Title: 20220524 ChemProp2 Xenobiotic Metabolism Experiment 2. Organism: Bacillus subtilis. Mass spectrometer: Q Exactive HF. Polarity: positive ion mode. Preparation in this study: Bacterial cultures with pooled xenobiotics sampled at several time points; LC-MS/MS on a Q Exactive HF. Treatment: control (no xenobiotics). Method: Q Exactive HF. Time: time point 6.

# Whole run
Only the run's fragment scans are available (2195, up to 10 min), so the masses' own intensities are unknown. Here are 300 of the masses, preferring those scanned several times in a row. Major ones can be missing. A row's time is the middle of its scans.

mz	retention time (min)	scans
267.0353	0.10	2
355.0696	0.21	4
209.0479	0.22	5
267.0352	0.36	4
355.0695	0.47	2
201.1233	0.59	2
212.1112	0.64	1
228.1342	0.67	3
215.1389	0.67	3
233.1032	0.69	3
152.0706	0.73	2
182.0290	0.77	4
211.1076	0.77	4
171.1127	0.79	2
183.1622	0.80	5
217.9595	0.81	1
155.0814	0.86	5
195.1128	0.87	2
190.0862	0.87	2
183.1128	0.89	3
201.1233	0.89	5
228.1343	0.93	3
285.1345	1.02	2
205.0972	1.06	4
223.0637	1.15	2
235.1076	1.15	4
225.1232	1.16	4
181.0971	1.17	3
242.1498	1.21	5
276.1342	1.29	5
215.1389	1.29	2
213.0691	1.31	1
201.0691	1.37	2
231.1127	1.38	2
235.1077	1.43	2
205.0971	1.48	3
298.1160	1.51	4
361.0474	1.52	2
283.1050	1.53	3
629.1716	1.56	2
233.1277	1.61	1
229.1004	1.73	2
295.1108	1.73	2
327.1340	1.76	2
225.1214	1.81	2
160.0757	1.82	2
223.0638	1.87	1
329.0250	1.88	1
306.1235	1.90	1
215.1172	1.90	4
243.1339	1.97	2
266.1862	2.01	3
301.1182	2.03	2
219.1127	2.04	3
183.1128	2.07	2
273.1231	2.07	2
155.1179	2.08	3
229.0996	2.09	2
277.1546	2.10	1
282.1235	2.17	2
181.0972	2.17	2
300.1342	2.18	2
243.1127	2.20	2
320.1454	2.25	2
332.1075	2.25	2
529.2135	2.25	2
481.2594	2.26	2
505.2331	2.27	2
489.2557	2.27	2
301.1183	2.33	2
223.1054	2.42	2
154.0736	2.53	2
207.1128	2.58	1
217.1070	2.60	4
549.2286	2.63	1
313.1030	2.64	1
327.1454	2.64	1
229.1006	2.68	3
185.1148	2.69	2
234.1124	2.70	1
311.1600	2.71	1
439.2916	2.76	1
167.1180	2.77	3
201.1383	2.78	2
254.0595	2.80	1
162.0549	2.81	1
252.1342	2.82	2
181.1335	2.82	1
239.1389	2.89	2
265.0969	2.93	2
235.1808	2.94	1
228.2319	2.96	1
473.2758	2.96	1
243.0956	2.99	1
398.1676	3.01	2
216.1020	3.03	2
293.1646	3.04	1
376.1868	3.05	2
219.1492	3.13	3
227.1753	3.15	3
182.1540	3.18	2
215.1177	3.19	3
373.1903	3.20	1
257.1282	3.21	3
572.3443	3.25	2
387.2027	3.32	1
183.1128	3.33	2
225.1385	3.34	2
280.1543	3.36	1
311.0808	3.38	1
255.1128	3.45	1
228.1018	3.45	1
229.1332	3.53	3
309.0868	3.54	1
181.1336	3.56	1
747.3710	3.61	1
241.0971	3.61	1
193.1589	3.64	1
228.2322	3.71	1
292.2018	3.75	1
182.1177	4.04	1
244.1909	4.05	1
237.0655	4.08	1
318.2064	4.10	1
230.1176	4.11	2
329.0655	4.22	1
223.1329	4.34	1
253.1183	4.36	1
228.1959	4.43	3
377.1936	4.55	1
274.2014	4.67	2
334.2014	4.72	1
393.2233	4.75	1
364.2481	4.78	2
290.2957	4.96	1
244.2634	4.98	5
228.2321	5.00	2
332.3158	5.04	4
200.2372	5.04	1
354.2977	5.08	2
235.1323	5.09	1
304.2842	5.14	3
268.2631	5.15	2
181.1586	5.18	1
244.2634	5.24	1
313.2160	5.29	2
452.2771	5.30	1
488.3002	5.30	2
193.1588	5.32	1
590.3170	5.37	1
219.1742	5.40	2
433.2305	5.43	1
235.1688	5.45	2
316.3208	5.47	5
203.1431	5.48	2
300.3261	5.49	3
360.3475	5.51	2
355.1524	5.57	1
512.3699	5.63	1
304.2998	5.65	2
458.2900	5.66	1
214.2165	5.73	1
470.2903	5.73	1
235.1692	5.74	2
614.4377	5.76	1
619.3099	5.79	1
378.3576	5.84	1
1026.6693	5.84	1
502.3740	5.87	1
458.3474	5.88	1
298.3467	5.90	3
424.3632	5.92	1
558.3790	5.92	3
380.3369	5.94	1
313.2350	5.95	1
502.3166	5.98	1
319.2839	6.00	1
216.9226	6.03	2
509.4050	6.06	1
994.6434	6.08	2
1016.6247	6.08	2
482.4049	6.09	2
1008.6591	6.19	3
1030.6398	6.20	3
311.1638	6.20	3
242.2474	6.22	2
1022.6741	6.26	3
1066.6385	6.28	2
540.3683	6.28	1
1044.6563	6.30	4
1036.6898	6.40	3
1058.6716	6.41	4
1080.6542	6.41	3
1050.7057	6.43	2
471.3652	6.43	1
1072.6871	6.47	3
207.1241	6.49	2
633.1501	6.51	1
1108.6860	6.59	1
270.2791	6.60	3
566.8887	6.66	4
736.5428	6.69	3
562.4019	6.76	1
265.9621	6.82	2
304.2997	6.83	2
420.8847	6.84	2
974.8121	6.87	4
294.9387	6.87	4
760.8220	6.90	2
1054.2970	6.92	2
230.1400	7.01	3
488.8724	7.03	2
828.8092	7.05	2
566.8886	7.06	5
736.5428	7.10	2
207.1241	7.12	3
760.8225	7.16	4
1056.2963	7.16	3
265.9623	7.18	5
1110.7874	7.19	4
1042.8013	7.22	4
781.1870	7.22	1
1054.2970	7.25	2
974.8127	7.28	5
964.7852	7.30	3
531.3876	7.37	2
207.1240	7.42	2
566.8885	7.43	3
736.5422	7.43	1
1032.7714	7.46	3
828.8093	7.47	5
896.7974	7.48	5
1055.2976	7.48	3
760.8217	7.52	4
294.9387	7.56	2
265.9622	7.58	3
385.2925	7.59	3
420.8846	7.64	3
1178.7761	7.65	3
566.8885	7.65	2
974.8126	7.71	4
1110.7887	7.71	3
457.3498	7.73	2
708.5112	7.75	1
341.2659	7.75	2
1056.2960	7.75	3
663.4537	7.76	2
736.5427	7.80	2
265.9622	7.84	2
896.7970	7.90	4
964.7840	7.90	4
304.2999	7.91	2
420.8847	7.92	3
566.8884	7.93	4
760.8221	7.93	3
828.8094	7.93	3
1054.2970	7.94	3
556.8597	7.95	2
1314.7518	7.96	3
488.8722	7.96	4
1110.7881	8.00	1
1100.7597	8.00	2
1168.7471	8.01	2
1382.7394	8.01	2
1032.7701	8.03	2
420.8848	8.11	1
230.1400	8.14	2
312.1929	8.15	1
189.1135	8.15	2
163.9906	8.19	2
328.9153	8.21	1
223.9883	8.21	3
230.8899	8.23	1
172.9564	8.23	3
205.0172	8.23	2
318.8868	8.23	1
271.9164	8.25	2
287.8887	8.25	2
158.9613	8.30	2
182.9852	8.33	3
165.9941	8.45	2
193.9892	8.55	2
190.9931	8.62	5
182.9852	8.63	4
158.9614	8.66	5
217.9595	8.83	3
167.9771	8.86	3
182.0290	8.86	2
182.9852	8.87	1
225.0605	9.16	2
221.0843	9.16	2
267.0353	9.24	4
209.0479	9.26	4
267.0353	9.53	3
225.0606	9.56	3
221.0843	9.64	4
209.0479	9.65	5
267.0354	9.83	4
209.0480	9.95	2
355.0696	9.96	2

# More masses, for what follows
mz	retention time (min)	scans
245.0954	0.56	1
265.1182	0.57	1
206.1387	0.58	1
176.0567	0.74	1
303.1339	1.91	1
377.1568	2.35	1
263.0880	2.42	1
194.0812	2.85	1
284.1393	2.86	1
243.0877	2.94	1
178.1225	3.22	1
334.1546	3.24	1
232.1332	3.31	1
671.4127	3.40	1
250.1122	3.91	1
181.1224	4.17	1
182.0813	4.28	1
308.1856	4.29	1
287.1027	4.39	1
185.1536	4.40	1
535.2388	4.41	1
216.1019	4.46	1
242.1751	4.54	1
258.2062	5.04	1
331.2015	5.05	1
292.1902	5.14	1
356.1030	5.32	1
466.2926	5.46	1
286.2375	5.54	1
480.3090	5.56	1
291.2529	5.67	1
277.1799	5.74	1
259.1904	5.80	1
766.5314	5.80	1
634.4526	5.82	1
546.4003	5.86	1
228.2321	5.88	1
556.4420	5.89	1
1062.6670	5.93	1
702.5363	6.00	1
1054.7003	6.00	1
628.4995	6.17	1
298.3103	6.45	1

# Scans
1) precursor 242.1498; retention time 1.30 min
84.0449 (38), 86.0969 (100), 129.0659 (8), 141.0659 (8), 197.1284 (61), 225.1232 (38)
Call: Tentatively CC(C)CC1NC(=O)C(CCC(N)=O)NC1=O or a related isomer (C11H19N3O3, [M+H]+). Estimated probability 0.64. Likely class: Carboxylic acids and derivatives.
Fragment ions: 84.0449: C4H6NO+ loss of C7H14N2O2; 86.0969: C5H12N+ loss of C6H8N2O3; 129.0659: C5H9N2O2+ loss of C6H11NO; 141.0659: C6H9N2O2+ loss of C5H11NO; 197.1284: C10H17N2O2+ loss of CH3NO; 225.1232: C11H17N2O3+ loss of NH3

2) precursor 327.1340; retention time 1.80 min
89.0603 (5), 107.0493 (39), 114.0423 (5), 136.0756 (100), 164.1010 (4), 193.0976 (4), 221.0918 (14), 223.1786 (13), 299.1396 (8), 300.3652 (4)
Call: Likely O=C1NC(Cc2ccc(O)cc2)C(=O)NC1Cc1ccc(O)cc1 or a close isomer (C18H18N2O4, [M+H]+). Estimated probability 0.77.
Fragment ions: 107.0493: C7H7O+; 136.0756: C8H10NO+ loss of C10H9NO3; 193.0976: C10H13N2O2+ loss of C8H6O2; 221.0918: C11H13N2O3+ loss of C7H6O; 299.1396: C17H19N2O3+ loss of CO

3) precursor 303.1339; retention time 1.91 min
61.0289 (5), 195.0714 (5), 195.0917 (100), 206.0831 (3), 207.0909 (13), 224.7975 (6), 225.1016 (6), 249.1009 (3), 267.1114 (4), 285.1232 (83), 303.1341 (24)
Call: Tentatively Aspergillspin B, OCC(O)C(O)CC(O)c1nccc2c1[nH]c1ccccc12 (C16H18N2O4, [M+H]+). Estimated probability 0.53.
Fragment ions: 61.0289: C2H5O2+; 195.0917: C13H11N2+ loss of C3H8O4; 207.0909: C14H11N2+; 225.1016: C14H13N2O+ loss of C2H6O3; 285.1232: C16H17N2O3+ loss of H2O; 303.1341: C16H19N2O4+ precursor
Ranked candidates for C16H18N2O4 [M+H]+: Aspergillspin B, OCC(O)C(O)CC(O)c1nccc2c1[nH]c1ccccc12 0.53; none of these 0.47

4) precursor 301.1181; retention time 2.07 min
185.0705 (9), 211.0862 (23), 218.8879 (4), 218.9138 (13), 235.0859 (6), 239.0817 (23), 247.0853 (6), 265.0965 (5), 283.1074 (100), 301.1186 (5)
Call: Tentatively 3,4,5-trihydroxy-1-(9H-pyrido[3,4-b]indol-1-yl)pentan-1-one, O=C(CC(O)C(O)CO)c1nccc2c1[nH]c1ccccc12 (C16H16N2O4, [M+H]+). Estimated probability 0.63. Likely class: Harmala alkaloids.
Fragment ions: 185.0705: C11H9N2O+ loss of C5H8O3; 211.0862: C13H11N2O+ loss of C3H6O3; 235.0859: C15H11N2O+; 239.0817: C14H11N2O2+ loss of C2H6O2; 265.0965: C16H13N2O2+ loss of 2 H2O; 283.1074: C16H15N2O3+ loss of H2O; 301.1186: C16H17N2O4+ precursor
Ranked candidates for C16H16N2O4 [M+H]+: 3,4,5-trihydroxy-1-(9H-pyrido[3,4-b]indol-1-yl)pentan-1-one, O=C(CC(O)C(O)CO)c1nccc2c1[nH]c1ccccc12 0.63; 3,4,5-trihydroxy-2-(9H-pyrido[3,4-b]indol-1-yl)pentanal, O=CC(c1nccc2c1[nH]c1ccccc12)C(O)C(O)CO 0.03; none of these 0.34

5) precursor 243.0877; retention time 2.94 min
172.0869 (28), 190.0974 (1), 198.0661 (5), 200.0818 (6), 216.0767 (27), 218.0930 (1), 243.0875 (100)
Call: Putatively lumichrome (C12H10N4O2, [M+H]+): Cc1cc2nc3[nH]c(=O)[nH]c(=O)c3nc2cc1C.
Fragment ions: 172.0869: C10H10N3+ loss of C2HNO2; 198.0661: C11H8N3O+ loss of CH3NO; 200.0818: C11H10N3O+ loss of HNCO; 216.0767: C11H10N3O2+ loss of HCN; 243.0875: C12H11N4O2+ precursor

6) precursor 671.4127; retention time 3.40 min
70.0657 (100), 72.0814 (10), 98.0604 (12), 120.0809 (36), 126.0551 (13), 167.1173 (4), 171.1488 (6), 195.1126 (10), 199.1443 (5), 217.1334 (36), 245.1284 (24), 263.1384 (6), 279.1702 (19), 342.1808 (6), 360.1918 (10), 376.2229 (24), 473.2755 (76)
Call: Tentatively CC(C)CC(NC(=O)C(Cc1ccccc1)NC(=O)C1CCCN1C(=O)C1CCCN1C(=O)C(NC(=O)C(N)C(C)C)C(C)C)C(=O)O or a related isomer (C35H54N6O7, [M+H]+). Estimated probability 0.61. Likely class: Polypeptides.
Fragment ions: 70.0657: C4H8N+; 72.0814: C4H10N+; 98.0604: C5H8NO+; 120.0809: C8H10N+; 126.0551: C6H8NO2+; 167.1173: C9H15N2O+; 171.1488: C9H19N2O+; 195.1126: C10H15N2O2+; 199.1443: C10H19N2O2+; 217.1334: C13H17N2O+; 245.1284: C14H17N2O2+; 263.1384: C14H19N2O3+; 279.1702: C15H23N2O3+; 342.1808: C19H24N3O3+; 360.1918: C19H26N3O4+; 376.2229: C20H30N3O4+; 473.2755: C25H37N4O5+ loss of C10H18N2O2

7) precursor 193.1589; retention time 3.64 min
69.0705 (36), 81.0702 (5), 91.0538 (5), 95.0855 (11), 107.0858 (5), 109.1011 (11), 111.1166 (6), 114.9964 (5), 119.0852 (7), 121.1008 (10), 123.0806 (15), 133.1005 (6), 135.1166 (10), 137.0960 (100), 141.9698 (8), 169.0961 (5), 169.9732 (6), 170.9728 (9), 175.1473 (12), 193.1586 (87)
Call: Tentatively Ionone, CC(=O)C=CC1C(C)=CCCC1(C)C (C13H20O, [M+H]+). Estimated probability 0.55.
Fragment ions: 69.0705: C5H9+ loss of C8H12O; 81.0702: C6H9+ loss of C7H12O; 91.0538: C7H7+ loss of C6H14O; 95.0855: C7H11+ loss of C6H10O; 107.0858: C8H11+ loss of C5H10O; 109.1011: C8H13+ loss of C5H8O; 111.1166: C8H15+ loss of C5H6O; 119.0852: C9H11+ loss of C4H10O; 121.1008: C9H13+ loss of C4H8O; 123.0806: C8H11O+ loss of C5H10; 133.1005: C10H13+ loss of C3H8O; 135.1166: C10H15+ loss of C3H6O; 137.0960: C9H13O+ loss of C4H8; 175.1473: C13H19+ loss of H2O; 193.1586: C13H21O+ precursor
Ranked candidates for C13H20O [M+H]+: Ionone, CC(=O)C=CC1C(C)=CCCC1(C)C 0.55; Cycloionone, CC1=CC=C2C(C)(C)CCCC2(C)O1 0.06; none of these 0.39

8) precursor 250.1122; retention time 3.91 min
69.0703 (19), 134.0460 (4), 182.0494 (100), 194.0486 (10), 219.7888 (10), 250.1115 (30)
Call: Tentatively N-(3-methylbut-2-enyl)-2-methylsulfanyl-7H-purin-6-amine, CSc1nc(NCC=C(C)C)c2[nH]cnc2n1 (C11H15N5S, [M+H]+). Estimated probability 0.61.
Fragment ions: 69.0703: C5H9+ loss of C6H7N5S; 134.0460: C5H4N5+ loss of C6H12S; 182.0494: C6H8N5S+ loss of C5H8; 250.1115: C11H16N5S+ precursor
Ranked candidates for C11H15N5S [M+H]+: N-(3-methylbut-2-enyl)-2-methylsulfanyl-7H-purin-6-amine, CSc1nc(NCC=C(C)C)c2[nH]cnc2n1 0.61; none of these 0.39

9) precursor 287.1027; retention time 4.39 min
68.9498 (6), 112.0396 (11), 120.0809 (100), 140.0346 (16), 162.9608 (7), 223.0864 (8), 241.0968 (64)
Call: Tentatively O=C(NC(Cc1ccccc1)C(=O)O)c1ncccc1O (C15H14N2O4, [M+H]+). Estimated probability 0.69.
Fragment ions: 112.0396: C5H6NO2+ loss of C10H9NO2; 120.0809: C8H10N+ loss of C7H5NO4; 140.0346: C6H6NO3+ loss of C9H9NO; 223.0864: C14H11N2O+ loss of CH2O2 + H2O; 241.0968: C14H13N2O2+ loss of CH2O2
Ranked candidates for C15H14N2O4 [M+H]+: O=C(NC(Cc1ccccc1)C(=O)O)c1ncccc1O 0.69; none of these 0.31

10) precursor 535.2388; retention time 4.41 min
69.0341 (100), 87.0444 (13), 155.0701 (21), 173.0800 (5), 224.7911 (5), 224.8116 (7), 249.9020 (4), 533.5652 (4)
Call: Likely CC(O)CC(=O)OC(C)CC(=O)OC(C)CC(=O)OC(C)CC(=O)OC(C)CC(=O)OC(C)CC(=O)O (C24H38O13, [M+H]+). Estimated probability 0.73.
Fragment ions: 69.0341: C4H5O+; 87.0444: C4H7O2+; 155.0701: C8H11O3+; 173.0800: C8H13O4+
Ranked candidates for C24H38O13 [M+H]+: CC(O)CC(=O)OC(C)CC(=O)OC(C)CC(=O)OC(C)CC(=O)OC(C)CC(=O)OC(C)CC(=O)O 0.73; none of these 0.27

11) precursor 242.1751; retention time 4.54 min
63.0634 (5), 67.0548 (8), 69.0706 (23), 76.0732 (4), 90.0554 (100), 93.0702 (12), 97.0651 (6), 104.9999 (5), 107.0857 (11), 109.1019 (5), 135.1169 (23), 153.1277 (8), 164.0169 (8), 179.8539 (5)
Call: A weak lead: FA 10:1 amide of alanine, C13H23NO3, [M+H]+. Estimated probability 0.51.
Fragment ions: 67.0548: C5H7+ loss of C8H17NO3; 69.0706: C5H9+ loss of C8H15NO3; 90.0554: C3H8NO2+ loss of C10H16O; 93.0702: C7H9+ loss of C6H15NO3; 97.0651: C6H9O+ loss of C7H15NO2; 107.0857: C8H11+ loss of C5H13NO3; 109.1019: C8H13+ loss of C5H11NO3; 135.1169: C10H15+ loss of C3H9NO3; 153.1277: C10H17O+ loss of C3H7NO2

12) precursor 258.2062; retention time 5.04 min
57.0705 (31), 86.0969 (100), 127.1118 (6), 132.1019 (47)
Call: [M+H]+ of Leu-C8:0 (C14H27NO3); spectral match. C(CC(C)C)(NC(=O)CCCCCCC)C(=O)O A positional isomer or stereoisomer could give the same spectrum.
Fragment ions: 57.0705: C4H9+; 86.0969: C5H12N+ loss of C9H16O3; 127.1118: C8H15O+ loss of C6H13NO2; 132.1019: C6H14NO2+ loss of C8H14O

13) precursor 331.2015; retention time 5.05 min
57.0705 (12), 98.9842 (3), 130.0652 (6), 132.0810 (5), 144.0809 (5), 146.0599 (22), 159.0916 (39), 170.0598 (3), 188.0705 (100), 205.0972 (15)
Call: C19H26N2O3, seen as [M+H]+. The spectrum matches Trp-C8:0, CCCCCCCC(=O)NC(Cc1c[nH]c2ccccc12)C(=O)O (MSI level 2). Stereochemistry is not determined.
Fragment ions: 57.0705: C4H9+ from *CCCC; 130.0652: C9H8N+ indolylmethyl (quinolinium); 132.0810: C9H10N+ from *Cc1c[nH]c2ccccc12; 144.0809: C10H10N+ loss of C9H17NO3; 146.0599: C9H8NO+ loss of C10H19NO2; 159.0916: C10H11N2+ tryptophan immonium; 170.0598: C11H8NO+ loss of C8H19NO2; 188.0705: C11H10NO2+ from *C(Cc1c[nH]c2ccccc12)C(=O)O; 205.0972: C11H13N2O2+ from *NC(Cc1c[nH]c2ccccc12)C(=O)O

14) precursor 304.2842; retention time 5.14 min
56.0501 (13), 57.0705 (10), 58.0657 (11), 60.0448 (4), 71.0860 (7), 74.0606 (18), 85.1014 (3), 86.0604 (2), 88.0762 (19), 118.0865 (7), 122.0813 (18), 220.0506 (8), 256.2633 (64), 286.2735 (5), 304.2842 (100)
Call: Tentatively N,N-bis(2-hydroxyethyl)tridecan-1-amine oxide, CCCCCCCCCCCCC[N+]([O-])(CCO)CCO or a related isomer (C17H37NO3, [M+H]+). Estimated probability 0.56. Likely class: Organonitrogen compounds.
Fragment ions: 56.0501: C3H6N+; 57.0705: C4H9+; 58.0657: C3H8N+; 60.0448: C2H6NO+; 71.0860: C5H11+; 74.0606: C3H8NO+; 85.1014: C6H13+; 88.0762: C4H10NO+; 118.0865: C5H12NO2+ loss of C12H26O; 122.0813: C4H12NO3+ loss of C13H26; 256.2633: C16H34NO+ loss of CH4O2; 286.2735: C17H36NO2+ loss of H2O; 304.2842: C17H38NO3+ precursor

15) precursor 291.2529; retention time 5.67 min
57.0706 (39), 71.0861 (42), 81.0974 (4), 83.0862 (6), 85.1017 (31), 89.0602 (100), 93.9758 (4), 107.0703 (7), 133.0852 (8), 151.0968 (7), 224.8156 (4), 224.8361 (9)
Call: Tentatively 2-[2-(2-decoxyethoxy)ethoxy]ethanol, CCCCCCCCCCOCCOCCOCCO or a related isomer (C16H34O4, [M+H]+). Estimated probability 0.53.
Fragment ions: 57.0706: C4H9+; 71.0861: C5H11+; 83.0862: C6H11+; 85.1017: C6H13+; 107.0703: C4H11O3+ loss of C12H24O; 151.0968: C6H15O4+ loss of C10H20

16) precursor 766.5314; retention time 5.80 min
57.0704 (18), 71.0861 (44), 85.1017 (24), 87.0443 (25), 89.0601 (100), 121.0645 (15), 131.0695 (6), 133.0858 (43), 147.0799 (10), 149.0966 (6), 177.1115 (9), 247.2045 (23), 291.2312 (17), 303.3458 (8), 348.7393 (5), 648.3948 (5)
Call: Tentatively CCCCCCCCCc1ccc(OCCOCCOCCOCCOCCOCCOCCOCCOCCOCCOCCOCCO)cc1 or a related isomer (C39H72O13, [M+NH4]+). Estimated probability 0.53.
Fragment ions: 57.0704: C4H9+; 71.0861: C5H11+; 85.1017: C6H13+; 87.0443: C4H7O2+; 89.0601: C4H9O2+; 121.0645: C8H9O+; 131.0695: C6H11O3+; 133.0858: C6H13O3+; 147.0799: C10H11O+; 149.0966: C10H13O+; 177.1115: C8H17O4+; 291.2312: C19H31O2+
Ranked candidates for C39H72O13 [M+NH4]+: CCCCCCCCCc1ccc(OCCOCCOCCOCCOCCOCCOCCOCCOCCOCCOCCOCCO)cc1 0.34; CCCCCCC(C)(C)c1ccc(OCCOCCOCCOCCOCCOCCOCCOCCOCCOCCOCCOCCO)cc1 0.10; CCC(C)CCC(CC)c1ccc(OCCOCCOCCOCCOCCOCCOCCOCCOCCOCCOCCOCCO)cc1 0.06; CCCCC(CCCC)c1ccc(OCCOCCOCCOCCOCCOCCOCCOCCOCCOCCOCCOCCO)cc1 0.03; none of these 0.47

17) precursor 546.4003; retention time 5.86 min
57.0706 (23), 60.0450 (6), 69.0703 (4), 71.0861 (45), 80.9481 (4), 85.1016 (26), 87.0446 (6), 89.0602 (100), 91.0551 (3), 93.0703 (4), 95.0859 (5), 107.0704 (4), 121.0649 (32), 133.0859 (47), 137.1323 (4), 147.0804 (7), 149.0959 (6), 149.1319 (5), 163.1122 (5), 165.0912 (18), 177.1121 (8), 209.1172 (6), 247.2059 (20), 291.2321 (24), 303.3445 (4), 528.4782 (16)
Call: Tentatively CCCCCCCCCc1ccc(OCCOCCOCCOCCOCCOCCOCCO)cc1 (C29H52O8, [M+NH4]+). Estimated probability 0.53. Likely class: Phenol ethers.
Fragment ions: 57.0706: C4H9+; 69.0703: C5H9+; 71.0861: C5H11+; 85.1016: C6H13+; 87.0446: C4H7O2+; 93.0703: C7H9+; 95.0859: C7H11+; 121.0649: C8H9O+; 147.0804: C10H11O+; 149.0959: C10H13O+; 149.1319: C11H17+; 163.1122: C11H15O+; 165.0912: C10H13O2+; 209.1172: C12H17O3+; 247.2059: C17H27O+; 291.2321: C19H31O2+
Ranked candidates for C29H52O8 [M+NH4]+: CCCCCCCCCc1ccc(OCCOCCOCCOCCOCCOCCOCCO)cc1 0.53; CCCCCCC(C)(C)c1ccc(OCCOCCOCCOCCOCCOCCOCCO)cc1 0.09; CCC(C)CCC(CC)c1ccc(OCCOCCOCCOCCOCCOCCOCCO)cc1 0.04; none of these 0.34

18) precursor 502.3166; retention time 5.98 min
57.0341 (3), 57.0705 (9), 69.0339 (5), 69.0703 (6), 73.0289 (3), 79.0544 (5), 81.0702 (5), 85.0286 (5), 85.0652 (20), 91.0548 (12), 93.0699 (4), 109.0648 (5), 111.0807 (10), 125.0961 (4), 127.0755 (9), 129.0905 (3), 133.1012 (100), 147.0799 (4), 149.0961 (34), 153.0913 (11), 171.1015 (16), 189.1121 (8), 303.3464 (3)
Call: Likely CCCc1ccc(C2OC(C(O)CO)C3OC(c4ccc(CCC)cc4)OC(CCC)C3O2)cc1 (C29H40O6, [M+NH4]+). Estimated probability 0.80. Likely class: Benzene and substituted derivatives.
Fragment ions: 57.0705: C4H9+; 69.0339: C4H5O+; 69.0703: C5H9+; 79.0544: C6H7+; 81.0702: C6H9+; 85.0286: C4H5O2+; 85.0652: C5H9O+; 91.0548: C7H7+ benzyl/tropylium; 93.0699: C7H9+; 109.0648: C7H9O+; 111.0807: C7H11O+; 125.0961: C8H13O+; 127.0755: C7H11O2+; 133.1012: C10H13+; 149.0961: C10H13O+; 153.0913: C9H13O2+; 171.1015: C9H15O3+; 189.1121: C9H17O4+
Ranked candidates for C29H40O6 [M+NH4]+: CCCc1ccc(C2OC(C(O)CO)C3OC(c4ccc(CCC)cc4)OC(CCC)C3O2)cc1 0.80; none of these 0.20

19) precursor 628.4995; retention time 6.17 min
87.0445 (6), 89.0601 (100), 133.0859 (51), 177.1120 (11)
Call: Tentatively CCCCCCCCCCCCCCOCCOCCOCCOCCOCCOCCOCCOCCOCCO or a related isomer (C32H66O10, [M+NH4]+). Estimated probability 0.66.
Fragment ions: 87.0445: C4H7O2+; 89.0601: C4H9O2+; 133.0859: C6H13O3+; 177.1120: C8H17O4+

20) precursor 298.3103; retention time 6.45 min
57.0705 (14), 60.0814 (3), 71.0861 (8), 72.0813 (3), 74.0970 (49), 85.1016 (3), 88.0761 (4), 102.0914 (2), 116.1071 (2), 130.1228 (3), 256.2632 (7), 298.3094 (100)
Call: Tentatively N,N-diethylpentadecanamide, CCCCCCCCCCCCCCC(=O)N(CC)CC or a related isomer (C19H39NO, [M+H]+). Estimated probability 0.51.
Fragment ions: 57.0705: C4H9+; 60.0814: C3H10N+; 71.0861: C5H11+; 72.0813: C4H10N+; 74.0970: C4H12N+; 85.1016: C6H13+; 88.0761: C4H10NO+; 130.1228: C7H16NO+ loss of C12H24; 256.2632: C16H34NO+ loss of C3H6; 298.3094: C19H40NO+ precursor
Ranked candidates for C19H39NO [M+H]+: N,N-diethylpentadecanamide, CCCCCCCCCCCCCCC(=O)N(CC)CC 0.38; none of these 0.62

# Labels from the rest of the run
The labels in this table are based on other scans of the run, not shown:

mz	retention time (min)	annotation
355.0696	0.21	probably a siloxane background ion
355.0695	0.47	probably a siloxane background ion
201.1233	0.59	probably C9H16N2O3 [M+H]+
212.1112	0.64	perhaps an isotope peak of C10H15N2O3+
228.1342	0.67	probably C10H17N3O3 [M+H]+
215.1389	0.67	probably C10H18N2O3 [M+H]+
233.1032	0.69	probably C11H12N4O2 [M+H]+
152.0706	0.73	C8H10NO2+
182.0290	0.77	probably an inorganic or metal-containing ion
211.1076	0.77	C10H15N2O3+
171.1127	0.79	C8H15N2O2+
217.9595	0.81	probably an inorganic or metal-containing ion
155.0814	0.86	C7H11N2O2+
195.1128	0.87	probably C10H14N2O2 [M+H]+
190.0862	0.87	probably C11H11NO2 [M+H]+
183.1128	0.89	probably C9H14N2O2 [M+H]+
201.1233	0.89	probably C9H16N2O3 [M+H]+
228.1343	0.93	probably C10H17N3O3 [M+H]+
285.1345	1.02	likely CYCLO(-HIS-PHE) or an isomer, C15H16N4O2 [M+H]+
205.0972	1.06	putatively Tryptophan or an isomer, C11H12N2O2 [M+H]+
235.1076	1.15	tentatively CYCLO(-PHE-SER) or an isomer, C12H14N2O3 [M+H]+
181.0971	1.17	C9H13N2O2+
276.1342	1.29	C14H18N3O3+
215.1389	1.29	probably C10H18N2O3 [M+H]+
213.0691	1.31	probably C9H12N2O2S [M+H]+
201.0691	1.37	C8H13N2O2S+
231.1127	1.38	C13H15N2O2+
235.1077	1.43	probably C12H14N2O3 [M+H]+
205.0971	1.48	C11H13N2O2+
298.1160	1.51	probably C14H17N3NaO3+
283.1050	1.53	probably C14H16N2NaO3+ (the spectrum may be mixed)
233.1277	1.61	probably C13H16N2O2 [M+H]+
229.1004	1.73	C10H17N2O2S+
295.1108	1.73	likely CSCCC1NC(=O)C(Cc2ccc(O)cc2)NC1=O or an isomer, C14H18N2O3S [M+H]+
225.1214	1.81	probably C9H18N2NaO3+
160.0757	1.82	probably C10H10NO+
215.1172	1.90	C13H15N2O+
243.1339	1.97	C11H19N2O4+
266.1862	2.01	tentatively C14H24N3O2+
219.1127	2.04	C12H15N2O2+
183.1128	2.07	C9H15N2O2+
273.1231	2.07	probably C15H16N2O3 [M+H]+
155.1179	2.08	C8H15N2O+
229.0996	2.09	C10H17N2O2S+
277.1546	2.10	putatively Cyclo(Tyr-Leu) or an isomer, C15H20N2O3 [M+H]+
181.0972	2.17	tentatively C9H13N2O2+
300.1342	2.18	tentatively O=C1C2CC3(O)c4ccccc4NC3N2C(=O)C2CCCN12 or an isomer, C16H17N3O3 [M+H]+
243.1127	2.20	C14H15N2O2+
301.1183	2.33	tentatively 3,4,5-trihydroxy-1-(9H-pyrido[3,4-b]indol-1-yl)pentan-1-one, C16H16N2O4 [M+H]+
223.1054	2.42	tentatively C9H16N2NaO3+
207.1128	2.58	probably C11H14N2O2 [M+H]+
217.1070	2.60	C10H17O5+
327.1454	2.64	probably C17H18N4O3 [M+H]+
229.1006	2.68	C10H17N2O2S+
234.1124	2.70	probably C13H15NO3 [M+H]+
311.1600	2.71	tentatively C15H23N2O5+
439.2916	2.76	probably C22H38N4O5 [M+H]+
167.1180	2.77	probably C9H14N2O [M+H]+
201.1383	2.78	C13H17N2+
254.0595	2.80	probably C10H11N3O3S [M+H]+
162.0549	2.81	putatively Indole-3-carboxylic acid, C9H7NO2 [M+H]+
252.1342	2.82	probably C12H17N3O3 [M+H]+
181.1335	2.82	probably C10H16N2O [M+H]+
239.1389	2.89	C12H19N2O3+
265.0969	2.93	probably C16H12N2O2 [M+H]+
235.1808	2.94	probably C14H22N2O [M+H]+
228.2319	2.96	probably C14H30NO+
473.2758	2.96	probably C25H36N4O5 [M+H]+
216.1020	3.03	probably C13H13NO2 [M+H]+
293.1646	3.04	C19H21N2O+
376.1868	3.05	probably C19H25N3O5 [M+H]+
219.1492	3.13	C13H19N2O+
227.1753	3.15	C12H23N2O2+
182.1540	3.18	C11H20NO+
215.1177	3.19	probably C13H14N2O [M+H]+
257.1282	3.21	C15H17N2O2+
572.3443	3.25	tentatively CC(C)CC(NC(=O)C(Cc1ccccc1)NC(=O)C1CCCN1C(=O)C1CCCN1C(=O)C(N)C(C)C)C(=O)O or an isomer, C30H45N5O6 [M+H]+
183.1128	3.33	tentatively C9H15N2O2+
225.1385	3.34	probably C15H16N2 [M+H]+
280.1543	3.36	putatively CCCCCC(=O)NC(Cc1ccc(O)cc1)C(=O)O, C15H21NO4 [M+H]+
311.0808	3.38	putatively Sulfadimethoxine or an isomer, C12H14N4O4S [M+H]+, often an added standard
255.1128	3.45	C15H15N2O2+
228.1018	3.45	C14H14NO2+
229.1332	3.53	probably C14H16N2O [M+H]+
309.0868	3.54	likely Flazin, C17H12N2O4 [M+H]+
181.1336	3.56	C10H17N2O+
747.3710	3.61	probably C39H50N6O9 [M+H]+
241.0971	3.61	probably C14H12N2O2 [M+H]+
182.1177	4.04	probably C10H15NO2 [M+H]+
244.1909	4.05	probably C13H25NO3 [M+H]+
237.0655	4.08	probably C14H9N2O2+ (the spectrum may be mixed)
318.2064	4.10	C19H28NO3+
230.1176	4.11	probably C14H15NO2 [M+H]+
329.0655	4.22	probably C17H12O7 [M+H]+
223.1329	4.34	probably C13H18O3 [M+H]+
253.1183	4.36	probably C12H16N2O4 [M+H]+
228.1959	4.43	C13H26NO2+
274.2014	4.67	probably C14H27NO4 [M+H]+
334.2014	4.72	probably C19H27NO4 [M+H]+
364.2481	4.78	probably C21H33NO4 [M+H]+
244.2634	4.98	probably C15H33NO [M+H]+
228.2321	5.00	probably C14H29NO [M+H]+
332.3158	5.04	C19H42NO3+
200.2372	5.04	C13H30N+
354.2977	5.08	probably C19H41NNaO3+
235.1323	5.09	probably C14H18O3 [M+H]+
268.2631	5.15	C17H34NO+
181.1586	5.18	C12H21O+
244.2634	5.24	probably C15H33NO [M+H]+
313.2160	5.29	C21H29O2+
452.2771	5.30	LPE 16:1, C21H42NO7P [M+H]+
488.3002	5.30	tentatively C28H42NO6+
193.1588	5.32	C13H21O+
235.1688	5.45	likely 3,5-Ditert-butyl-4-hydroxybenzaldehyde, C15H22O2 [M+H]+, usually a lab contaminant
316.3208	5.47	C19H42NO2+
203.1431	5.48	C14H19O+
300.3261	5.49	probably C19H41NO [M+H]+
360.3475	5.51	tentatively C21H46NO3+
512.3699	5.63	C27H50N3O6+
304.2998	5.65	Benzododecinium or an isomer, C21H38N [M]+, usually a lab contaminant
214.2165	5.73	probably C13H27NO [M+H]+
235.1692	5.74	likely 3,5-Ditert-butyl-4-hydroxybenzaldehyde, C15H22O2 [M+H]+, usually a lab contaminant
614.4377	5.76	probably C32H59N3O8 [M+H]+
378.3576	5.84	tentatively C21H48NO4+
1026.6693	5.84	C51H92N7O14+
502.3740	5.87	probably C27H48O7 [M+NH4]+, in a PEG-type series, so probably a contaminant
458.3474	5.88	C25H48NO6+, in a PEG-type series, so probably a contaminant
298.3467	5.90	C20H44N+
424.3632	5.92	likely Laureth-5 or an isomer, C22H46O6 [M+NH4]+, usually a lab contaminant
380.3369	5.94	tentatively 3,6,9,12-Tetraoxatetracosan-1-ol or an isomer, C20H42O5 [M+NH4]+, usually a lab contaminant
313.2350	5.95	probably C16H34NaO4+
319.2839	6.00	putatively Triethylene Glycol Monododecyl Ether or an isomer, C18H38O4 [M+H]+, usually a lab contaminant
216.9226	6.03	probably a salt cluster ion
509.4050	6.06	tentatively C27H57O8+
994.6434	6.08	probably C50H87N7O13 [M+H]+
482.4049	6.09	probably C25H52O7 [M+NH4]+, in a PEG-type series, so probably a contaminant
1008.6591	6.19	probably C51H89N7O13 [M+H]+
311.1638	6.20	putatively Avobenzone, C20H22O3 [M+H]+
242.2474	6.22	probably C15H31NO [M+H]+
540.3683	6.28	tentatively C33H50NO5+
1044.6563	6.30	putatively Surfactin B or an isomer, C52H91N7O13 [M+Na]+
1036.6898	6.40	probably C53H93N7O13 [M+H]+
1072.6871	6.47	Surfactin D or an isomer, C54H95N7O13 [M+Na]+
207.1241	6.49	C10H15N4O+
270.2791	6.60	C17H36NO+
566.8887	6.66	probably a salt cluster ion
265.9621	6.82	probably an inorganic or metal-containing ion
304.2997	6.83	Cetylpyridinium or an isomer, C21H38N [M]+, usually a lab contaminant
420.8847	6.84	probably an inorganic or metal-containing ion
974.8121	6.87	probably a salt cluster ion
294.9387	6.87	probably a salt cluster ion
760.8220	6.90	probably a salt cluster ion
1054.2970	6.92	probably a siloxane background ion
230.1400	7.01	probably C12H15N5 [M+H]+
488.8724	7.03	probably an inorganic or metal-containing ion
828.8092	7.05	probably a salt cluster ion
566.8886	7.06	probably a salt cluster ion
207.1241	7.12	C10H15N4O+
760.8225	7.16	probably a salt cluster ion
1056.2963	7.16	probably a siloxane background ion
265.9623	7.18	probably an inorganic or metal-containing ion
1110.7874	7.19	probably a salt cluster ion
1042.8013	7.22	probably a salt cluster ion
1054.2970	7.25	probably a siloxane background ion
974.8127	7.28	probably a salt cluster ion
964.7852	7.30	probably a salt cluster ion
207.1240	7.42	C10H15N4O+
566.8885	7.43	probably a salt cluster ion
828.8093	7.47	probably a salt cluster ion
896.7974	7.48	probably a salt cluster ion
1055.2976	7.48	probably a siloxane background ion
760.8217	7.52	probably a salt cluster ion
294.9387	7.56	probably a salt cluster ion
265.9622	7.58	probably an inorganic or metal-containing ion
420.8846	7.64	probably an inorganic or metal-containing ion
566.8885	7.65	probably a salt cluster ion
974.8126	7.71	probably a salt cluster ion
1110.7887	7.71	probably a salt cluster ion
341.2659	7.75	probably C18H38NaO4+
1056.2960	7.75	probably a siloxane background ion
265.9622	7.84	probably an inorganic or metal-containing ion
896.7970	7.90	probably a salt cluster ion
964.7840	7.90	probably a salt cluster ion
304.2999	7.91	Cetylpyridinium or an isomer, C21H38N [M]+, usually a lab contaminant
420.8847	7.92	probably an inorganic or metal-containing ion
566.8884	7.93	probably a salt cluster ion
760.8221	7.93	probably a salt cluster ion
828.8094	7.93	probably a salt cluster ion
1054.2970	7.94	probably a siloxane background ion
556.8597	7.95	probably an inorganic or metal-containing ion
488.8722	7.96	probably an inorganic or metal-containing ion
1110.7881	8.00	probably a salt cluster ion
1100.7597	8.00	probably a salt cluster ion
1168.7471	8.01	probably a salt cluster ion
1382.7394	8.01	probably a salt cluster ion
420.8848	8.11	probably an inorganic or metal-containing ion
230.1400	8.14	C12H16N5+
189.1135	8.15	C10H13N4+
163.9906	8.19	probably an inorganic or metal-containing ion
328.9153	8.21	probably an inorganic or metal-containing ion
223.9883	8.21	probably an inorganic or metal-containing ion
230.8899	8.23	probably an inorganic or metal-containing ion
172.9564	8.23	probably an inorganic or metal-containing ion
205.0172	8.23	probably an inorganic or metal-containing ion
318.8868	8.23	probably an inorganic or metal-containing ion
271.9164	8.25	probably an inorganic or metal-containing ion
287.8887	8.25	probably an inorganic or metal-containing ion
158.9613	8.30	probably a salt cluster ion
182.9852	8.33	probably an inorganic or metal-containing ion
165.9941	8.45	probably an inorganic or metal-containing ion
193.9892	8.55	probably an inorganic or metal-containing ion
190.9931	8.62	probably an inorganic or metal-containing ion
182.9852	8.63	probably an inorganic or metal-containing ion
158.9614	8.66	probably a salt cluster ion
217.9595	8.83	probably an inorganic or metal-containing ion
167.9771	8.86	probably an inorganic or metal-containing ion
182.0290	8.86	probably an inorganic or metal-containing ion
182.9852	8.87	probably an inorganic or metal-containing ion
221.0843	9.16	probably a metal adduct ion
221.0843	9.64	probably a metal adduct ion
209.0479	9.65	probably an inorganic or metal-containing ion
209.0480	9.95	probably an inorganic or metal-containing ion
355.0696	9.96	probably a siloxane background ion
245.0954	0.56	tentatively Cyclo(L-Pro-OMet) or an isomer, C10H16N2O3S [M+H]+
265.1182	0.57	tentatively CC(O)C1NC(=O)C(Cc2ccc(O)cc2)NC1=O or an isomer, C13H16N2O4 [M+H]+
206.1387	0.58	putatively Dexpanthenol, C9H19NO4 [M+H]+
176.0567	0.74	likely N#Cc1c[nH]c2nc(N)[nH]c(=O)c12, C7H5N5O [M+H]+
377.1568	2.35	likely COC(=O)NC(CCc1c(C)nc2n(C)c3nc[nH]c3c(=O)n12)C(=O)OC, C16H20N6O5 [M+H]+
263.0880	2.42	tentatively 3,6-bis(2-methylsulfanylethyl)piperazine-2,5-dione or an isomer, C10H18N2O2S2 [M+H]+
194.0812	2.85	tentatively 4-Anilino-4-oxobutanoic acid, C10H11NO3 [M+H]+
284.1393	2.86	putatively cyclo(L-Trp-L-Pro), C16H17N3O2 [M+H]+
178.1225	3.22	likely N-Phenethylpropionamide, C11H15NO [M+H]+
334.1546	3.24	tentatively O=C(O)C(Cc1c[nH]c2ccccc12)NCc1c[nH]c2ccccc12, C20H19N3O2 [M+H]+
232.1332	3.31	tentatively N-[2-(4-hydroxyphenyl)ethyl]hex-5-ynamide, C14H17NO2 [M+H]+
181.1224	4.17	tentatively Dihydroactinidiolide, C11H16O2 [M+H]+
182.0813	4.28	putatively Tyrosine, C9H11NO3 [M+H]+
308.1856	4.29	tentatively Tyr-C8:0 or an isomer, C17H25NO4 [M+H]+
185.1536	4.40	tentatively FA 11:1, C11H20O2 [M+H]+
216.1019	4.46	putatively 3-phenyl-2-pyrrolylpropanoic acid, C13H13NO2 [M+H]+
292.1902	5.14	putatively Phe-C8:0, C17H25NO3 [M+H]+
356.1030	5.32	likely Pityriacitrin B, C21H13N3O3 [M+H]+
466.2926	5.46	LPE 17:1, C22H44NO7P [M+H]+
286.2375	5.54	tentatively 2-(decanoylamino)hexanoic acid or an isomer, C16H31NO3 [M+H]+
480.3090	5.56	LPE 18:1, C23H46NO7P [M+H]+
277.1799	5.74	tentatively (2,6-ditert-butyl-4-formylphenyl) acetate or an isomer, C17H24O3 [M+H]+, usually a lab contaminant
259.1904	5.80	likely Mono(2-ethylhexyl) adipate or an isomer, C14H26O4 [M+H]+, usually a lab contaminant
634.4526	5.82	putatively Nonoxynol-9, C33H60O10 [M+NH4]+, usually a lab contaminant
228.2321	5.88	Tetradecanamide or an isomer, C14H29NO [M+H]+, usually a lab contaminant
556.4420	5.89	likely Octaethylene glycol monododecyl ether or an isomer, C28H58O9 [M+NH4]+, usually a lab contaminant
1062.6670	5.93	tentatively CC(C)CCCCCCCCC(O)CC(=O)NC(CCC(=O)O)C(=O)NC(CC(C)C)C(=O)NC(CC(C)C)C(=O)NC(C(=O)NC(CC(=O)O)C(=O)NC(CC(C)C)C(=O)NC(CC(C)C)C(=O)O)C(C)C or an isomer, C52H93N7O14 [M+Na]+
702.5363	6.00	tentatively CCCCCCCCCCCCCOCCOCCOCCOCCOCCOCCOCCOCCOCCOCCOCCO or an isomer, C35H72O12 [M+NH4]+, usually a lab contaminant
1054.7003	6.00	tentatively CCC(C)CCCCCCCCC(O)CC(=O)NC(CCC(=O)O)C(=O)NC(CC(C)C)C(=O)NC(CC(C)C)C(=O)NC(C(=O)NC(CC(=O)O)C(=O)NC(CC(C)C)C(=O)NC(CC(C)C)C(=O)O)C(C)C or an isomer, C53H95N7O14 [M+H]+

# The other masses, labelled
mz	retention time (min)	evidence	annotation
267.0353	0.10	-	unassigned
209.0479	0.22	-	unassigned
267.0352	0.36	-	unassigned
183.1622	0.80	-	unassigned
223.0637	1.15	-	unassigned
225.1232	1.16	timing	probably [M+H-NH3]+ of the molecule that gives 242.1498 (tentatively CC(C)CC1NC(=O)C(CCC(N)=O)NC1=O or an isomer)
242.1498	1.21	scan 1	tentatively CC(C)CC1NC(=O)C(CCC(N)=O)NC1=O or an isomer, C11H19N3O3 [M+H]+
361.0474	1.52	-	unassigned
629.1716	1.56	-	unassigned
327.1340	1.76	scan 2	likely O=C1NC(Cc2ccc(O)cc2)C(=O)NC1Cc1ccc(O)cc1 or an isomer, C18H18N2O4 [M+H]+
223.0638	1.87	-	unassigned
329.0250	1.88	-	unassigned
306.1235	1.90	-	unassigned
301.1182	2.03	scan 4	tentatively 3,4,5-trihydroxy-1-(9H-pyrido[3,4-b]indol-1-yl)pentan-1-one, C16H16N2O4 [M+H]+
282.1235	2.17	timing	probably [M+H-H2O]+ of the molecule that gives 300.1342 (tentatively O=C1C2CC3(O)c4ccccc4NC3N2C(=O)C2CCCN12 or an isomer)
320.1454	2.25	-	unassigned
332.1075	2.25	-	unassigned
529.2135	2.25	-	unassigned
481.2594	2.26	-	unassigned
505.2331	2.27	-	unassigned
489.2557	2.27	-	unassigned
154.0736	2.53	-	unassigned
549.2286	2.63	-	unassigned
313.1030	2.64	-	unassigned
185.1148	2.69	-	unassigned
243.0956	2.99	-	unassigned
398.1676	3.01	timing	probably [M+Na]+ of the molecule that gives 376.1868 (C19H25N3O5)
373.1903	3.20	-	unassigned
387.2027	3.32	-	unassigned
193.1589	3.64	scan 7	tentatively Ionone, C13H20O [M+H]+
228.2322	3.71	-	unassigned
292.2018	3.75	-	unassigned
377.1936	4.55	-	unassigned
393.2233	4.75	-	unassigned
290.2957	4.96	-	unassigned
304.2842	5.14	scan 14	tentatively N,N-bis(2-hydroxyethyl)tridecan-1-amine oxide or an isomer, C17H37NO3 [M+H]+, usually a lab contaminant
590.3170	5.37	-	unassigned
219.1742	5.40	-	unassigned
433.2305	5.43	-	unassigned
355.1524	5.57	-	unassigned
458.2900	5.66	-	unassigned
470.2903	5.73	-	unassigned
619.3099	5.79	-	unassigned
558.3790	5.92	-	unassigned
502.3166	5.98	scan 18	likely CCCc1ccc(C2OC(C(O)CO)C3OC(c4ccc(CCC)cc4)OC(CCC)C3O2)cc1, C29H40O6 [M+NH4]+
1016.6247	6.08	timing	probably [M+Na]+ of the molecule that gives 994.6434 (C50H87N7O13)
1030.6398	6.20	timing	probably [M+Na]+ of the molecule that gives 1008.6591 (C51H89N7O13)
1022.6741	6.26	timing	probably [M+H]+ of the molecule that gives 1044.6563 (putatively Surfactin B or an isomer)
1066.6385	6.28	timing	probably [M+2Na-H]+ of the molecule that gives 1044.6563 (putatively Surfactin B or an isomer)
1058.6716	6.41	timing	probably [M+Na]+ of the molecule that gives 1036.6898 (C53H93N7O13)
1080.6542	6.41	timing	probably [M+2Na-H]+ of the molecule that gives 1036.6898 (C53H93N7O13)
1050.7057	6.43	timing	probably [M+H]+ of the molecule that gives 1072.6871 (Surfactin D or an isomer)
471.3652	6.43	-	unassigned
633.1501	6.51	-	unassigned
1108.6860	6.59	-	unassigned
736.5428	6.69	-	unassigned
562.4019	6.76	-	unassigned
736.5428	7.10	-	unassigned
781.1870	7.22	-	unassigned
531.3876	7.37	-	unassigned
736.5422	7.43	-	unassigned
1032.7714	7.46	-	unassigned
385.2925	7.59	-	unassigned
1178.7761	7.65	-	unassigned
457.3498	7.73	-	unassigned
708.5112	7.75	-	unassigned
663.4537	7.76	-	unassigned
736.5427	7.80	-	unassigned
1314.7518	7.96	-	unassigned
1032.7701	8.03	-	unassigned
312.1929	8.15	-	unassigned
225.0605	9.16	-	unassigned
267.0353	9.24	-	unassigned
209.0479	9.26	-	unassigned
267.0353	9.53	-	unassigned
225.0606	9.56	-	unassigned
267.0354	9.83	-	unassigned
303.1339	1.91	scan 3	tentatively Aspergillspin B, C16H18N2O4 [M+H]+
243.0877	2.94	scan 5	putatively lumichrome, C12H10N4O2 [M+H]+
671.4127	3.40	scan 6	tentatively CC(C)CC(NC(=O)C(Cc1ccccc1)NC(=O)C1CCCN1C(=O)C1CCCN1C(=O)C(NC(=O)C(N)C(C)C)C(C)C)C(=O)O or an isomer, C35H54N6O7 [M+H]+
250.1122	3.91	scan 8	tentatively N-(3-methylbut-2-enyl)-2-methylsulfanyl-7H-purin-6-amine, C11H15N5S [M+H]+
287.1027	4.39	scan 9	tentatively O=C(NC(Cc1ccccc1)C(=O)O)c1ncccc1O, C15H14N2O4 [M+H]+
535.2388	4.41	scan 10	likely CC(O)CC(=O)OC(C)CC(=O)OC(C)CC(=O)OC(C)CC(=O)OC(C)CC(=O)OC(C)CC(=O)O, C24H38O13 [M+H]+, usually a lab contaminant
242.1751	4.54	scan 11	tentatively FA 10:1 amide of alanine, C13H23NO3 [M+H]+
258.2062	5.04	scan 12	putatively Leu-C8:0 or an isomer, C14H27NO3 [M+H]+
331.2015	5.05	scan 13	putatively Trp-C8:0, C19H26N2O3 [M+H]+
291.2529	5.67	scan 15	tentatively 2-[2-(2-decoxyethoxy)ethoxy]ethanol or an isomer, C16H34O4 [M+H]+, usually a lab contaminant
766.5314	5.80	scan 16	tentatively CCCCCCCCCc1ccc(OCCOCCOCCOCCOCCOCCOCCOCCOCCOCCOCCOCCO)cc1 or an isomer, C39H72O13 [M+NH4]+, usually a lab contaminant
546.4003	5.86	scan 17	tentatively CCCCCCCCCc1ccc(OCCOCCOCCOCCOCCOCCOCCO)cc1, C29H52O8 [M+NH4]+, usually a lab contaminant
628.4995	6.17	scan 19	tentatively CCCCCCCCCCCCCCOCCOCCOCCOCCOCCOCCOCCOCCOCCO or an isomer, C32H66O10 [M+NH4]+, usually a lab contaminant
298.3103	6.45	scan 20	tentatively N,N-diethylpentadecanamide or an isomer, C19H39NO [M+H]+, usually a lab contaminant

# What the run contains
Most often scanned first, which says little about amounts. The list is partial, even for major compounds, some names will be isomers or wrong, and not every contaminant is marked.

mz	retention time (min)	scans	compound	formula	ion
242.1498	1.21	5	tentatively CC(C)CC1NC(=O)C(CCC(N)=O)NC1=O or an isomer	C11H19N3O3	[M+H]+
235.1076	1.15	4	tentatively CYCLO(-PHE-SER) or an isomer	C12H14N2O3	[M+H]+
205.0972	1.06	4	putatively Tryptophan or an isomer	C11H12N2O2	[M+H]+
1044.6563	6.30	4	putatively Surfactin B or an isomer	C52H91N7O13	[M+Na]+
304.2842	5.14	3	tentatively N,N-bis(2-hydroxyethyl)tridecan-1-amine oxide or an isomer, usually a lab contaminant	C17H37NO3	[M+H]+
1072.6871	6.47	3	Surfactin D or an isomer	C54H95N7O13	[M+Na]+
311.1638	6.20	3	putatively Avobenzone	C20H22O3	[M+H]+
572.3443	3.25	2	tentatively CC(C)CC(NC(=O)C(Cc1ccccc1)NC(=O)C1CCCN1C(=O)C1CCCN1C(=O)C(N)C(C)C)C(=O)O or an isomer	C30H45N5O6	[M+H]+
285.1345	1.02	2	likely CYCLO(-HIS-PHE) or an isomer	C15H16N4O2	[M+H]+
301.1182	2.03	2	tentatively 3,4,5-trihydroxy-1-(9H-pyrido[3,4-b]indol-1-yl)pentan-1-one	C16H16N2O4	[M+H]+
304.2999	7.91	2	Cetylpyridinium or an isomer, usually a lab contaminant	C21H38N	[M]+
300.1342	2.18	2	tentatively O=C1C2CC3(O)c4ccccc4NC3N2C(=O)C2CCCN12 or an isomer	C16H17N3O3	[M+H]+
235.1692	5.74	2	likely 3,5-Ditert-butyl-4-hydroxybenzaldehyde, usually a lab contaminant	C15H22O2	[M+H]+
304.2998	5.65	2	Benzododecinium or an isomer, usually a lab contaminant	C21H38N	[M]+
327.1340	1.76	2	likely O=C1NC(Cc2ccc(O)cc2)C(=O)NC1Cc1ccc(O)cc1 or an isomer	C18H18N2O4	[M+H]+
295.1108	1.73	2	likely CSCCC1NC(=O)C(Cc2ccc(O)cc2)NC1=O or an isomer	C14H18N2O3S	[M+H]+
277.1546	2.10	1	putatively Cyclo(Tyr-Leu) or an isomer	C15H20N2O3	[M+H]+
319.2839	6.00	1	putatively Triethylene Glycol Monododecyl Ether or an isomer, usually a lab contaminant	C18H38O4	[M+H]+
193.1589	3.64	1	tentatively Ionone	C13H20O	[M+H]+
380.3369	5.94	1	tentatively 3,6,9,12-Tetraoxatetracosan-1-ol or an isomer, usually a lab contaminant	C20H42O5	[M+NH4]+
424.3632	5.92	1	likely Laureth-5 or an isomer, usually a lab contaminant	C22H46O6	[M+NH4]+
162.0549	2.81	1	putatively Indole-3-carboxylic acid	C9H7NO2	[M+H]+
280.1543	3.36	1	putatively CCCCCC(=O)NC(Cc1ccc(O)cc1)C(=O)O	C15H21NO4	[M+H]+
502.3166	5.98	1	likely CCCc1ccc(C2OC(C(O)CO)C3OC(c4ccc(CCC)cc4)OC(CCC)C3O2)cc1	C29H40O6	[M+NH4]+
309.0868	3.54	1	likely Flazin	C17H12N2O4	[M+H]+
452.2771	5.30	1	LPE 16:1	C21H42NO7P	[M+H]+
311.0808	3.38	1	putatively Sulfadimethoxine or an isomer, often an added standard	C12H14N4O4S	[M+H]+
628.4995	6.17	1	tentatively CCCCCCCCCCCCCCOCCOCCOCCOCCOCCOCCOCCOCCOCCO or an isomer, usually a lab contaminant	C32H66O10	[M+NH4]+
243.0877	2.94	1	putatively lumichrome	C12H10N4O2	[M+H]+
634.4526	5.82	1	putatively Nonoxynol-9, usually a lab contaminant	C33H60O10	[M+NH4]+
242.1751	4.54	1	tentatively FA 10:1 amide of alanine	C13H23NO3	[M+H]+
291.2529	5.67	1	tentatively 2-[2-(2-decoxyethoxy)ethoxy]ethanol or an isomer, usually a lab contaminant	C16H34O4	[M+H]+
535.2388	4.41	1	likely CC(O)CC(=O)OC(C)CC(=O)OC(C)CC(=O)OC(C)CC(=O)OC(C)CC(=O)OC(C)CC(=O)O, usually a lab contaminant	C24H38O13	[M+H]+
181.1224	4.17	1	tentatively Dihydroactinidiolide	C11H16O2	[M+H]+
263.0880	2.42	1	tentatively 3,6-bis(2-methylsulfanylethyl)piperazine-2,5-dione or an isomer	C10H18N2O2S2	[M+H]+
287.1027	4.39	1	tentatively O=C(NC(Cc1ccccc1)C(=O)O)c1ncccc1O	C15H14N2O4	[M+H]+
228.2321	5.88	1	Tetradecanamide or an isomer, usually a lab contaminant	C14H29NO	[M+H]+
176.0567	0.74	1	likely N#Cc1c[nH]c2nc(N)[nH]c(=O)c12	C7H5N5O	[M+H]+
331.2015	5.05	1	putatively Trp-C8:0	C19H26N2O3	[M+H]+
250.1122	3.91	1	tentatively N-(3-methylbut-2-enyl)-2-methylsulfanyl-7H-purin-6-amine	C11H15N5S	[M+H]+
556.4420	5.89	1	likely Octaethylene glycol monododecyl ether or an isomer, usually a lab contaminant	C28H58O9	[M+NH4]+
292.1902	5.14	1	putatively Phe-C8:0	C17H25NO3	[M+H]+
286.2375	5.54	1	tentatively 2-(decanoylamino)hexanoic acid or an isomer	C16H31NO3	[M+H]+
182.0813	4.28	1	putatively Tyrosine	C9H11NO3	[M+H]+
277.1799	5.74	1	tentatively (2,6-ditert-butyl-4-formylphenyl) acetate or an isomer, usually a lab contaminant	C17H24O3	[M+H]+
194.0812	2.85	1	tentatively 4-Anilino-4-oxobutanoic acid	C10H11NO3	[M+H]+
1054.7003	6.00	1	tentatively CCC(C)CCCCCCCCC(O)CC(=O)NC(CCC(=O)O)C(=O)NC(CC(C)C)C(=O)NC(CC(C)C)C(=O)NC(C(=O)NC(CC(=O)O)C(=O)NC(CC(C)C)C(=O)NC(CC(C)C)C(=O)O)C(C)C or an isomer	C53H95N7O14	[M+H]+
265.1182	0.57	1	tentatively CC(O)C1NC(=O)C(Cc2ccc(O)cc2)NC1=O or an isomer	C13H16N2O4	[M+H]+
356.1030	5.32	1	likely Pityriacitrin B	C21H13N3O3	[M+H]+
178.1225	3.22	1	likely N-Phenethylpropionamide	C11H15NO	[M+H]+
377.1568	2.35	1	likely COC(=O)NC(CCc1c(C)nc2n(C)c3nc[nH]c3c(=O)n12)C(=O)OC	C16H20N6O5	[M+H]+
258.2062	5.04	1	putatively Leu-C8:0 or an isomer	C14H27NO3	[M+H]+
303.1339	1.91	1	tentatively Aspergillspin B	C16H18N2O4	[M+H]+
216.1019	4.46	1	putatively 3-phenyl-2-pyrrolylpropanoic acid	C13H13NO2	[M+H]+
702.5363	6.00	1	tentatively CCCCCCCCCCCCCOCCOCCOCCOCCOCCOCCOCCOCCOCCOCCOCCO or an isomer, usually a lab contaminant	C35H72O12	[M+NH4]+
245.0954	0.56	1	tentatively Cyclo(L-Pro-OMet) or an isomer	C10H16N2O3S	[M+H]+
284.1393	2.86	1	putatively cyclo(L-Trp-L-Pro)	C16H17N3O2	[M+H]+
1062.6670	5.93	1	tentatively CC(C)CCCCCCCCC(O)CC(=O)NC(CCC(=O)O)C(=O)NC(CC(C)C)C(=O)NC(CC(C)C)C(=O)NC(C(=O)NC(CC(=O)O)C(=O)NC(CC(C)C)C(=O)NC(CC(C)C)C(=O)O)C(C)C or an isomer	C52H93N7O14	[M+Na]+
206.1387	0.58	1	putatively Dexpanthenol	C9H19NO4	[M+H]+
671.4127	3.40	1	tentatively CC(C)CC(NC(=O)C(Cc1ccccc1)NC(=O)C1CCCN1C(=O)C1CCCN1C(=O)C(NC(=O)C(N)C(C)C)C(C)C)C(=O)O or an isomer	C35H54N6O7	[M+H]+
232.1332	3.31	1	tentatively N-[2-(4-hydroxyphenyl)ethyl]hex-5-ynamide	C14H17NO2	[M+H]+
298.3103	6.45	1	tentatively N,N-diethylpentadecanamide or an isomer, usually a lab contaminant	C19H39NO	[M+H]+
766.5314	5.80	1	tentatively CCCCCCCCCc1ccc(OCCOCCOCCOCCOCCOCCOCCOCCOCCOCCOCCOCCO)cc1 or an isomer, usually a lab contaminant	C39H72O13	[M+NH4]+
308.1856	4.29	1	tentatively Tyr-C8:0 or an isomer	C17H25NO4	[M+H]+
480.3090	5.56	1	LPE 18:1	C23H46NO7P	[M+H]+
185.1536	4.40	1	tentatively FA 11:1	C11H20O2	[M+H]+
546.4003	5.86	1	tentatively CCCCCCCCCc1ccc(OCCOCCOCCOCCOCCOCCOCCO)cc1, usually a lab contaminant	C29H52O8	[M+NH4]+
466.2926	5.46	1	LPE 17:1	C22H44NO7P	[M+H]+
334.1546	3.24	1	tentatively O=C(O)C(Cc1c[nH]c2ccccc12)NCc1c[nH]c2ccccc12	C20H19N3O2	[M+H]+
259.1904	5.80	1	likely Mono(2-ethylhexyl) adipate or an isomer, usually a lab contaminant	C14H26O4	[M+H]+